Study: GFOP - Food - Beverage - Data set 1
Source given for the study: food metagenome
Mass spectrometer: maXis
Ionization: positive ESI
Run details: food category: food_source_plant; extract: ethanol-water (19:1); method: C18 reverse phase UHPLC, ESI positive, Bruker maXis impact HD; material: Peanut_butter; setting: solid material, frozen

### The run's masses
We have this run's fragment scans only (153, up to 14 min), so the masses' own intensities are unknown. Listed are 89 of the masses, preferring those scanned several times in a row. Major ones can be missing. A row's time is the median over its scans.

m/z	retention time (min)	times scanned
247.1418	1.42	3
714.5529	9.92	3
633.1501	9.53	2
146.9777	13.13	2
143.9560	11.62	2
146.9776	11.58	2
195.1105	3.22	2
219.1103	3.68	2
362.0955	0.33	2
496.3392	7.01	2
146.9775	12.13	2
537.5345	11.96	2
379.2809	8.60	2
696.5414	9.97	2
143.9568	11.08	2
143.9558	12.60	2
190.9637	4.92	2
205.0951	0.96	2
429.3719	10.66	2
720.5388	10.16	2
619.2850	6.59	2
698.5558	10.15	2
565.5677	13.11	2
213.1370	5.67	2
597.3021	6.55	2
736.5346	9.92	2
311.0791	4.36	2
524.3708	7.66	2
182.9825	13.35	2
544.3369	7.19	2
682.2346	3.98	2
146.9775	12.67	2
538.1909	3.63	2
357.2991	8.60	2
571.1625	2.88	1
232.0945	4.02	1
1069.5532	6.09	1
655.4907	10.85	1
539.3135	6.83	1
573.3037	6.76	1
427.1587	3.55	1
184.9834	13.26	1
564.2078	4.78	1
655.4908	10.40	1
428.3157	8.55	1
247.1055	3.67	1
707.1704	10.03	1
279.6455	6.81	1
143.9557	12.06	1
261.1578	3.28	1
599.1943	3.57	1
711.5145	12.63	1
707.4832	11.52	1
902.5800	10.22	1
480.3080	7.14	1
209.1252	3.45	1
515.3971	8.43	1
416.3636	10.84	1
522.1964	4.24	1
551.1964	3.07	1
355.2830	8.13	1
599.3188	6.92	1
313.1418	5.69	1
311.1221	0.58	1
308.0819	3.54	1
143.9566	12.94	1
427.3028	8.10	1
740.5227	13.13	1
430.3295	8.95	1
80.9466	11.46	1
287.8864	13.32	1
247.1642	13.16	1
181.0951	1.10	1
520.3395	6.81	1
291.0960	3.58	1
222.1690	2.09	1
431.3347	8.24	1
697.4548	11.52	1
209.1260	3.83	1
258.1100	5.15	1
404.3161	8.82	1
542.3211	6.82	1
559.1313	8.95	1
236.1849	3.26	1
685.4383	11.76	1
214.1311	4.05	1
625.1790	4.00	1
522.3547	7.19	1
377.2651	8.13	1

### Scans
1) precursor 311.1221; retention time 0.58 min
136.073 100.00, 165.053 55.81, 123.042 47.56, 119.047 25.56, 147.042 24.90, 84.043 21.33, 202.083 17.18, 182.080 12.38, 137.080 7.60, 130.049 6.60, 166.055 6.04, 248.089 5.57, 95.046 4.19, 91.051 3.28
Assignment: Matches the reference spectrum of Glutamyltyrosine. Formula C14H18N2O6, ion [M+H]+, structure c1cc(O)ccc1CC(N=C(O)CCC(N)C(=O)O)C(=O)O. Class: Carboxylic acids and derivatives.
Peak formulas, by exact mass: m/z 84.043 C4H6NO+; m/z 119.047 C8H7O+; m/z 123.042 C7H7O2+; m/z 130.049 C5H8NO3+; m/z 136.073 C8H10NO+ tyrosine immonium; m/z 147.042 C9H7O2+; m/z 165.053 C9H9O3+ (piece *C(Cc1ccc(O)cc1)C(=O)O); m/z 182.080 C9H12NO3+; m/z 202.083 C12H12NO2+; m/z 248.089 C13H14NO4+ loss of CH5NO2

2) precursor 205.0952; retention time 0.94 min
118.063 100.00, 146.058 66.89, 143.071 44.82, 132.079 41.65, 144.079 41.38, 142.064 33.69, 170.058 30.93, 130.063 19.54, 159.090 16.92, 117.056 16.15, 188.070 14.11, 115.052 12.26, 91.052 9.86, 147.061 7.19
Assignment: [M+H]+, C11H12N2O2, NC(Cc1c[nH]c2ccccc12)C(=O)O, Tryptophan [level 2].
Peak formulas, by exact mass: m/z 91.052 C7H7+; m/z 115.052 C9H7+ loss of C2H6N2O2; m/z 118.063 C8H8N+ (piece *c1c[nH]c2ccccc12); m/z 130.063 C9H8N+ indolylmethyl (quinolinium); m/z 132.079 C9H10N+ (piece *Cc1c[nH]c2ccccc12); m/z 142.064 C10H8N+ loss of CH5NO2; m/z 144.079 C10H10N+ loss of CH3NO2; m/z 146.058 C9H8NO+ loss of C2H5NO; m/z 159.090 C10H11N2+ tryptophan immonium; m/z 170.058 C11H8NO+ loss of H2O + NH3; m/z 188.070 C11H10NO2+ loss of NH3

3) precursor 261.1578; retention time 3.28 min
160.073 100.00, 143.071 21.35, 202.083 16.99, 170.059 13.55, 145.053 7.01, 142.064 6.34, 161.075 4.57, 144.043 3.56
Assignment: [M]+ of C15H21N2O2; best candidate, uncertain: COC(=O)C(Cc1c[nH]c2ccccc12)[N+](C)(C)C. (p = 0.55).
Peak formulas, by exact mass: m/z 142.064 C10H8N+; m/z 160.073 C10H10NO+; m/z 202.083 C12H12NO2+ loss of C3H9N
Ranked candidates for C15H21N2O2 [M]+: COC(=O)C(Cc1c[nH]c2ccccc12)[N+](C)(C)C 55%; something else 45%

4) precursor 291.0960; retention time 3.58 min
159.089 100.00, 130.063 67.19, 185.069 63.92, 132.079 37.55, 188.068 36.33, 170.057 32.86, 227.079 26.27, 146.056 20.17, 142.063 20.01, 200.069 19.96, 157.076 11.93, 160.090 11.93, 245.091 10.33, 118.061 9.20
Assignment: [M+H]+ of C14H14N2O5; best candidate, uncertain: Malonyltryptophan, O=C(O)CC(=O)NC(Cc1c[nH]c2ccccc12)C(=O)O. (p = 0.66). Likely class: Carboxylic acids and derivatives.
Peak formulas, by exact mass: m/z 130.063 C9H8N+; m/z 132.079 C9H10N+; m/z 142.063 C10H8N+; m/z 157.076 C10H9N2+; m/z 159.089 C10H11N2+; m/z 170.057 C11H8NO+; m/z 185.069 C11H9N2O+; m/z 188.068 C11H10NO2+; m/z 200.069 C12H10NO2+ loss of C2H5NO3; m/z 227.079 C13H11N2O2+ loss of CH2O2 + H2O; m/z 245.091 C13H13N2O3+ loss of CH2O2
Ranked candidates for C14H14N2O5 [M+H]+: Malonyltryptophan, O=C(O)CC(=O)NC(Cc1c[nH]c2ccccc12)C(=O)O 66%; something else 34%

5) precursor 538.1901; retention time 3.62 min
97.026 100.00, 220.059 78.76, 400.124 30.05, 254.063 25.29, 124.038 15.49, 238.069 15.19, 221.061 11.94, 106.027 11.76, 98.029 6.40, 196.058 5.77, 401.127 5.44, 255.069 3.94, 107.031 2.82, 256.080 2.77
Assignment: [M+H]+ of C25H31NO12; a weak lead is O=C(OCC1(O)COC(OC2C(Oc3ccc(CCO)cc3)OC(CO)C(O)C2O)C1O)c1cccnc1 or something close to it. (p = 0.56). Likely class: Organooxygen compounds.
Peak formulas, by exact mass: m/z 97.026 C5H5O2+; m/z 106.027 C6H4NO+; m/z 124.038 C6H6NO2+; m/z 196.058 C9H10NO4+; m/z 220.059 C11H10NO4+; m/z 238.069 C11H12NO5+; m/z 254.063 C11H12NO6+; m/z 400.124 C17H22NO10+

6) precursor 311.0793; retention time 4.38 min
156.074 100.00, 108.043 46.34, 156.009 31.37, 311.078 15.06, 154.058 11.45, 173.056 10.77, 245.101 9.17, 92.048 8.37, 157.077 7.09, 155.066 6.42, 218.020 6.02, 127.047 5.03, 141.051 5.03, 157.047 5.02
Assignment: Likely Sulfadimethoxine, COc1cc(NS(=O)(=O)c2ccc(N)cc2)nc(OC)n1 (C12H14N4O4S, [M+H]+). (p = 0.78). Likely class: Benzene and substituted derivatives.
Peak formulas, by exact mass: m/z 92.048 C6H6N+ (piece *c1ccc(N)cc1); m/z 108.043 C6H6NO+; m/z 127.047 C5H7N2O2+; m/z 154.058 C6H8N3O2+ (piece *Nc1cc(OC)nc(OC)n1); m/z 156.009 C6H6NO2S+ (piece *S(=O)(=O)c1ccc(N)cc1); m/z 156.074 C6H10N3O2+ (piece *Nc1cc(OC)nc(OC)n1); m/z 245.101 C12H13N4O2+ loss of H2O2S; m/z 311.078 C12H15N4O4S+ (precursor)
Ranked candidates for C12H14N4O4S [M+H]+: Sulfadimethoxine, COc1cc(NS(=O)(=O)c2ccc(N)cc2)nc(OC)n1 78%; sulphamoprine, COc1cc(OC)nc(NS(=O)(=O)c2ccc(N)cc2)n1 9%; Sulfadoxine, COc1ncnc(NS(=O)(=O)c2ccc(N)cc2)c1OC 5%; something else 8%

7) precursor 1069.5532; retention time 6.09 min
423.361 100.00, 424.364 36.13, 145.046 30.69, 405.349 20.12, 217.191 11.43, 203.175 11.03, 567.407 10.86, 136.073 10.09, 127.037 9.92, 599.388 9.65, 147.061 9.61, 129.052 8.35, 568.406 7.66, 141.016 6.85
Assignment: [M+H]+ of C54H84O21; probably Soyasaponin bg, CC1=C(O)C(=O)CC(OC2CC(C)(C)CC3C4=CCC5C6(C)CCC(OC7OC(C(=O)O)C(O)C(O)C7OC7OC(CO)C(O)C(O)C7OC7OC(C)C(O)C(O)C7O)C(C)(CO)C6CCC5(C)C4(C)CCC23C)O1 or a near isomer. (p = 0.71).
Peak formulas, by exact mass: m/z 127.037 C6H7O3+; m/z 129.052 C6H9O3+; m/z 141.016 C6H5O4+; m/z 217.191 C16H25+; m/z 405.349 C30H45+; m/z 423.361 C30H47O+; m/z 599.388 C36H55O7+

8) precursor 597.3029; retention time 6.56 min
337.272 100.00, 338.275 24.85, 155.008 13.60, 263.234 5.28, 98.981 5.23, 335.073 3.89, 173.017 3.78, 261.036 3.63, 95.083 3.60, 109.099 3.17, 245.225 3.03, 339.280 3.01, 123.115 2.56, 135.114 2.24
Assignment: A weak lead: LPI 18:2, C27H49O12P, [M+H]+. (p = 0.67).
Peak formulas, by exact mass: m/z 155.008 C3H8O5P+; m/z 263.234 C18H31O+; m/z 337.272 C21H37O3+

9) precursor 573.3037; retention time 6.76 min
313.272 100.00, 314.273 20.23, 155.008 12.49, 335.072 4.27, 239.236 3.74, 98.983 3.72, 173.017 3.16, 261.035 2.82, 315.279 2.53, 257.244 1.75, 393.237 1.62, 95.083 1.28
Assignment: Probably LPI 16:0, C25H49O12P, as [M+H]+. (p = 0.90).
Peak formulas, by exact mass: m/z 155.008 C3H8O5P+; m/z 313.272 C19H37O3+; m/z 335.072 C9H20O11P+

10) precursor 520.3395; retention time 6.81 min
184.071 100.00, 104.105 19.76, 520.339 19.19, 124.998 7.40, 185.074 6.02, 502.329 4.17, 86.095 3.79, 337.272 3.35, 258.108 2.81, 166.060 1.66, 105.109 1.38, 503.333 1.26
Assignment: LPC 18:2, C26H50NO7P, [M+H]+; lysophosphatidylcholine by its class-specific fragments.
Peak formulas, by exact mass: m/z 104.105 C5H14NO+; m/z 124.998 C2H6O4P+; m/z 184.071 C5H15NO4P+; m/z 502.329 C26H49NO6P+ loss of H2O; m/z 520.339 C26H51NO7P+ (precursor)

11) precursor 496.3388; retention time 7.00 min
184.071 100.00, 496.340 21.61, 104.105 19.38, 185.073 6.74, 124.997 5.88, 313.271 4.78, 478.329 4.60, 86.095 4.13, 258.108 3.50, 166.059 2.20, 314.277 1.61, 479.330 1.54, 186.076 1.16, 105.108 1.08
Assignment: Lipid LPC 16:0 (C24H50NO7P, [M+H]+), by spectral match. (lysophosphatidylcholine).
Peak formulas, by exact mass: m/z 86.095 C5H12N+; m/z 104.105 C5H14NO+; m/z 124.997 C2H6O4P+; m/z 184.071 C5H15NO4P+; m/z 313.271 C19H37O3+; m/z 478.329 C24H49NO6P+ loss of H2O; m/z 496.340 C24H51NO7P+ (precursor)

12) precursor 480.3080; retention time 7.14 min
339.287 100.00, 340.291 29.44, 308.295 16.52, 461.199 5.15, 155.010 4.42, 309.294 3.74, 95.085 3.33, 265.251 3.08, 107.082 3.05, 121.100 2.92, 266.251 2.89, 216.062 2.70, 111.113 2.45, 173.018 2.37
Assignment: Level 3: LPE 18:1 | C23H46NO7P | [M+H]+.
Peak formulas, by exact mass: m/z 308.295 C20H38NO+; m/z 339.287 C21H39O3+

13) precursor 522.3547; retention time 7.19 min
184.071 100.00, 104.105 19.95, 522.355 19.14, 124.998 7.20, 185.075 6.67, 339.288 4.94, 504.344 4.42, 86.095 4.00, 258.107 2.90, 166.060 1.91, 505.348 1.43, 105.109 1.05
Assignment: lysophosphatidylcholine; LPC 18:1; C26H52NO7P; [M+H]+. Double-bond position and branching are not determined.
Peak formulas, by exact mass: m/z 86.095 C5H12N+; m/z 104.105 C5H14NO+; m/z 124.998 C2H6O4P+; m/z 184.071 C5H15NO4P+; m/z 339.288 C21H39O3+; m/z 504.344 C26H51NO6P+ loss of H2O; m/z 522.355 C26H53NO7P+ (precursor)

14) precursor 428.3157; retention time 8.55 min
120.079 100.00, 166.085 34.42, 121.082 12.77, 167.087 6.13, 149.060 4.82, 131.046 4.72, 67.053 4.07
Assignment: [M+H]+ of FA 18:2 amide of phenylalanine, C27H41NO3; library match, given at the level the spectrum supports. Class: N-acyl amide.
Peak formulas, by exact mass: m/z 120.079 C8H10N+; m/z 131.046 C9H7O+; m/z 149.060 C9H9O2+; m/z 166.085 C9H12NO2+

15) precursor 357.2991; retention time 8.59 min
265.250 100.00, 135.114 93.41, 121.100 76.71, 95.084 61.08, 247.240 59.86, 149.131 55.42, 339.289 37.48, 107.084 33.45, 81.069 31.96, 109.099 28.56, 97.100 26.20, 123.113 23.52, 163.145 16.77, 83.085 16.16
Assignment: MG 18:1, C21H40O4, [M+H]+ (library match). Belongs to monoacylglycerol.
Peak formulas, by exact mass: m/z 81.069 C6H9+; m/z 83.085 C6H11+; m/z 95.084 C7H11+; m/z 97.100 C7H13+; m/z 107.084 C8H11+; m/z 109.099 C8H13+; m/z 121.100 C9H13+; m/z 135.114 C10H15+; m/z 149.131 C11H17+; m/z 247.240 C18H31+; m/z 265.250 C18H33O+ loss of C3H8O3; m/z 339.289 C21H39O3+ loss of H2O

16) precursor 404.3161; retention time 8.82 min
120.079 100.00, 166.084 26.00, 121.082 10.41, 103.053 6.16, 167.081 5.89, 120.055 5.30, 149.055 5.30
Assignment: Putatively Phe-C16:0 (C25H41NO3, [M+H]+): CCCCCCCCCCCCCCCC(=O)NC(Cc1ccccc1)C(=O)O Could also be FA 16:0 amide of phenylalanine.
Peak formulas, by exact mass: m/z 103.053 C8H7+; m/z 120.079 C8H10N+; m/z 166.084 C9H12NO2+

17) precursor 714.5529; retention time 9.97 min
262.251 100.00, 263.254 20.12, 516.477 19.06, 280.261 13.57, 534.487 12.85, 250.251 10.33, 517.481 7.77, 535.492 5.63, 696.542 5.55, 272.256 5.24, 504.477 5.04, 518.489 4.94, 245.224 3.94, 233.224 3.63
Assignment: A weak lead: HexCer 34:2;O3, C40H75NO9, [M+H]+. (p = 0.53).
Peak formulas, by exact mass: m/z 250.251 C17H32N+; m/z 262.251 C18H32N+; m/z 272.256 C16H34NO2+; m/z 280.261 C18H34NO+; m/z 504.477 C33H62NO2+; m/z 516.477 C34H62NO2+; m/z 518.489 C34H64NO2+; m/z 534.487 C34H64NO3+; m/z 696.542 C40H74NO8+ loss of H2O

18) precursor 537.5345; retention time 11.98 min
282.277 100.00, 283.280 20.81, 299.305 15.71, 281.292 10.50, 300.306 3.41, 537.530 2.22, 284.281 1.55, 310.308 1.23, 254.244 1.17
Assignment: [M+H]+ of C34H68N2O2; a weak lead is N-[2-(hexadecanoylamino)ethyl]hexadecanamide, CCCCCCCCCCCCCCCC(=O)NCCNC(=O)CCCCCCCCCCCCCCC or something close to it. (p = 0.68). Likely class: Fatty Acyls.
Peak formulas, by exact mass: m/z 281.292 C18H37N2+; m/z 282.277 C18H36NO+; m/z 299.305 C18H39N2O+; m/z 537.530 C34H69N2O2+ (precursor)

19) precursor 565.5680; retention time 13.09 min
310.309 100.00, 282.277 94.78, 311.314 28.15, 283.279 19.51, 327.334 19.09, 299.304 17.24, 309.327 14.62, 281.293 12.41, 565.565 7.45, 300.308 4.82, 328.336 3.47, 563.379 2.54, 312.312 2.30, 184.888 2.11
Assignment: [M+H]+ of C36H72N2O2; a weak lead is N-[2-(hexadecanoylamino)ethyl]octadecanamide, CCCCCCCCCCCCCCCCCC(=O)NCCNC(=O)CCCCCCCCCCCCCCC or something close to it. (p = 0.64). Likely class: Fatty Acyls.
Peak formulas, by exact mass: m/z 281.293 C18H37N2+; m/z 282.277 C18H36NO+; m/z 299.304 C18H39N2O+; m/z 309.327 C20H41N2+; m/z 310.309 C20H40NO+; m/z 327.334 C20H43N2O+; m/z 565.565 C36H73N2O2+ (precursor)

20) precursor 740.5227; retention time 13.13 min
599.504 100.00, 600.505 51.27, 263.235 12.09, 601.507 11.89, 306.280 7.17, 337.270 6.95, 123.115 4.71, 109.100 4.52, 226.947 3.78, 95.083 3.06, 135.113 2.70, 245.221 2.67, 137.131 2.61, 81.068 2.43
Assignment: [M+H]+ of PE 36:4, C41H74NO8P (rule-based lipid annotation).
Peak formulas, by exact mass: m/z 109.100 C8H13+; m/z 123.115 C9H15+; m/z 263.235 C18H31O+; m/z 306.280 C20H36NO+; m/z 337.270 C21H37O3+; m/z 599.504 C39H67O4+; m/z 600.505 C35H71NO4P+

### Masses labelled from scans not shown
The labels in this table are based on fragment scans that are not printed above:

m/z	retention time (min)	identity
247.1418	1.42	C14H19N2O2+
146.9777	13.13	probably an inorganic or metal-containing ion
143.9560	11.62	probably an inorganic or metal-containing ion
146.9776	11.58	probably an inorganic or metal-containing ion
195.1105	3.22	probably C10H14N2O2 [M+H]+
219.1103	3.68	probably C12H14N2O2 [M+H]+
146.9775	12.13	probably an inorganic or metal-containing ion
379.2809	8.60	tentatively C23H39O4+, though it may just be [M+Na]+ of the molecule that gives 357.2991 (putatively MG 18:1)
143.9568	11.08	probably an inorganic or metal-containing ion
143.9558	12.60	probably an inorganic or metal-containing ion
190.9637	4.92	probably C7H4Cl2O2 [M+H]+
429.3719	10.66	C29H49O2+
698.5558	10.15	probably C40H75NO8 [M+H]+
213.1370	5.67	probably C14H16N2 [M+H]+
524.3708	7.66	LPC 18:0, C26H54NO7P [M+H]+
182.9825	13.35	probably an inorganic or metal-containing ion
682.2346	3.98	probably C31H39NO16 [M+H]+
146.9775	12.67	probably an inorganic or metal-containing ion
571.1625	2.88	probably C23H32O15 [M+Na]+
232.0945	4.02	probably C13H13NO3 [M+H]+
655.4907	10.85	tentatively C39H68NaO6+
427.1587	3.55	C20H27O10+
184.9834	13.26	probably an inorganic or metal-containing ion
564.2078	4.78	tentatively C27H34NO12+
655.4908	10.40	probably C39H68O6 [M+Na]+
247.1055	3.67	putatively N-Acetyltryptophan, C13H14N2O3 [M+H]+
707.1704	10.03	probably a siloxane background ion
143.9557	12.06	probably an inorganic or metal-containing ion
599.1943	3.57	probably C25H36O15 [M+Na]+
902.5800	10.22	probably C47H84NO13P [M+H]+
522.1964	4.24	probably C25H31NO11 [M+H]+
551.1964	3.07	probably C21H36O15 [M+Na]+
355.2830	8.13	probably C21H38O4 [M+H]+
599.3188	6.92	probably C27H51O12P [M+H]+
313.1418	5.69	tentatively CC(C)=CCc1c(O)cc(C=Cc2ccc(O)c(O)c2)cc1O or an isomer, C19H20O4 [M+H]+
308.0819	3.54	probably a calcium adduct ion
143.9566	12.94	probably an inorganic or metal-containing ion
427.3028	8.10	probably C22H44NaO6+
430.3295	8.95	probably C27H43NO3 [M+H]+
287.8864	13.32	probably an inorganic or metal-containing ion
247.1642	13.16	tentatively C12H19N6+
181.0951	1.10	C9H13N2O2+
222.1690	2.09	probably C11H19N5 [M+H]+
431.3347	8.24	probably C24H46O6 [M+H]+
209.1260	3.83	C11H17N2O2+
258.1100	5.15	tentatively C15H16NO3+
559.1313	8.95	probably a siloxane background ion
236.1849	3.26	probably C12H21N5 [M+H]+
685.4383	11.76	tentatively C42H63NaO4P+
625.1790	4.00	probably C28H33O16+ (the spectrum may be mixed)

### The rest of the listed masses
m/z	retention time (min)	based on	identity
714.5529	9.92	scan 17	tentatively HexCer 34:2;O3, C40H75NO9 [M+H]+
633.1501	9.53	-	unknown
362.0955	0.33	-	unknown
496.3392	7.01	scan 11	putatively LPC 16:0, C24H50NO7P [M+H]+
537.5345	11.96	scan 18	tentatively N-[2-(hexadecanoylamino)ethyl]hexadecanamide or an isomer, C34H68N2O2 [M+H]+, usually a lab contaminant
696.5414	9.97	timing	probably [M+H-H2O]+ of the molecule that gives 714.5529 (tentatively HexCer 34:2;O3)
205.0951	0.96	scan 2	putatively Tryptophan, C11H12N2O2 [M+H]+
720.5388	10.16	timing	probably [M+Na]+ of the molecule that gives 698.5558 (C40H75NO8)
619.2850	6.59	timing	probably [M+Na]+ of the molecule that gives 597.3021 (tentatively LPI 18:2)
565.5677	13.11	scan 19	tentatively N-[2-(hexadecanoylamino)ethyl]octadecanamide or an isomer, C36H72N2O2 [M+H]+, usually a lab contaminant
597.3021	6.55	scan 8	tentatively LPI 18:2, C27H49O12P [M+H]+
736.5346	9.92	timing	probably [M+Na]+ of the molecule that gives 714.5529 (tentatively HexCer 34:2;O3)
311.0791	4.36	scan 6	likely Sulfadimethoxine, C12H14N4O4S [M+H]+, often an added standard
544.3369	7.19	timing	probably [M+Na]+ of the molecule that gives 522.3547 (LPC 18:1)
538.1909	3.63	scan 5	tentatively O=C(OCC1(O)COC(OC2C(Oc3ccc(CCO)cc3)OC(CO)C(O)C2O)C1O)c1cccnc1 or an isomer, C25H31NO12 [M+H]+
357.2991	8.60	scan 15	putatively MG 18:1, C21H40O4 [M+H]+
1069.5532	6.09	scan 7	likely Soyasaponin bg or an isomer, C54H84O21 [M+H]+
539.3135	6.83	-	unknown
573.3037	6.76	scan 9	likely LPI 16:0, C25H49O12P [M+H]+
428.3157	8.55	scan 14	putatively FA 18:2 amide of phenylalanine, C27H41NO3 [M+H]+
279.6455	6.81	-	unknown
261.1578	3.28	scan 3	tentatively COC(=O)C(Cc1c[nH]c2ccccc12)[N+](C)(C)C, C15H21N2O2 [M]+
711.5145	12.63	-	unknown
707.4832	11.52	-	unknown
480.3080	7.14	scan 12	LPE 18:1, C23H46NO7P [M+H]+
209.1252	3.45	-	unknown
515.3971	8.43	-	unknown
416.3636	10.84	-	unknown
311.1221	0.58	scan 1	putatively Glutamyltyrosine, C14H18N2O6 [M+H]+
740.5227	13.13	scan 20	PE 36:4, C41H74NO8P [M+H]+
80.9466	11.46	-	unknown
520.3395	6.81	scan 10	LPC 18:2, C26H50NO7P [M+H]+
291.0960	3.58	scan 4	tentatively Malonyltryptophan, C14H14N2O5 [M+H]+
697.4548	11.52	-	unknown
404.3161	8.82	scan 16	putatively Phe-C16:0 or an isomer, C25H41NO3 [M+H]+
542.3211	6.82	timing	probably [M+Na]+ of the molecule that gives 520.3395 (LPC 18:2)
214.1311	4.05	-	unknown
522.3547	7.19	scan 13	LPC 18:1, C26H52NO7P [M+H]+
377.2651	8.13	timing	probably [M+Na]+ of the molecule that gives 355.2830 (C21H38O4)

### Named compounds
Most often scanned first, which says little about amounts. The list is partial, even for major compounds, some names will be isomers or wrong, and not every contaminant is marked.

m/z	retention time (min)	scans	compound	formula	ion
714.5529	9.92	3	tentatively HexCer 34:2;O3	C40H75NO9	[M+H]+
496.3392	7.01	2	putatively LPC 16:0	C24H50NO7P	[M+H]+
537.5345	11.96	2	tentatively N-[2-(hexadecanoylamino)ethyl]hexadecanamide or an isomer, usually a lab contaminant	C34H68N2O2	[M+H]+
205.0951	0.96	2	putatively Tryptophan	C11H12N2O2	[M+H]+
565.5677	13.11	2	tentatively N-[2-(hexadecanoylamino)ethyl]octadecanamide or an isomer, usually a lab contaminant	C36H72N2O2	[M+H]+
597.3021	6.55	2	tentatively LPI 18:2	C27H49O12P	[M+H]+
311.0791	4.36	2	likely Sulfadimethoxine, often an added standard	C12H14N4O4S	[M+H]+
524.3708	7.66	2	LPC 18:0	C26H54NO7P	[M+H]+
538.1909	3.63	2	tentatively O=C(OCC1(O)COC(OC2C(Oc3ccc(CCO)cc3)OC(CO)C(O)C2O)C1O)c1cccnc1 or an isomer	C25H31NO12	[M+H]+
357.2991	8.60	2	putatively MG 18:1	C21H40O4	[M+H]+
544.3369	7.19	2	LPC 18:1	C26H52NO7P	probably [M+Na]+
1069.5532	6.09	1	likely Soyasaponin bg or an isomer	C54H84O21	[M+H]+
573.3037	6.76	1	likely LPI 16:0	C25H49O12P	[M+H]+
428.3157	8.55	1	putatively FA 18:2 amide of phenylalanine	C27H41NO3	[M+H]+
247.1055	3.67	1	putatively N-Acetyltryptophan	C13H14N2O3	[M+H]+
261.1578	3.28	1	tentatively COC(=O)C(Cc1c[nH]c2ccccc12)[N+](C)(C)C	C15H21N2O2	[M]+
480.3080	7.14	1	LPE 18:1	C23H46NO7P	[M+H]+
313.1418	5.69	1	tentatively CC(C)=CCc1c(O)cc(C=Cc2ccc(O)c(O)c2)cc1O or an isomer	C19H20O4	[M+H]+
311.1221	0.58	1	putatively Glutamyltyrosine	C14H18N2O6	[M+H]+
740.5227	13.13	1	PE 36:4	C41H74NO8P	[M+H]+
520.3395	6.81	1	LPC 18:2	C26H50NO7P	[M+H]+
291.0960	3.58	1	tentatively Malonyltryptophan	C14H14N2O5	[M+H]+
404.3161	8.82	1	putatively Phe-C16:0 or an isomer	C25H41NO3	[M+H]+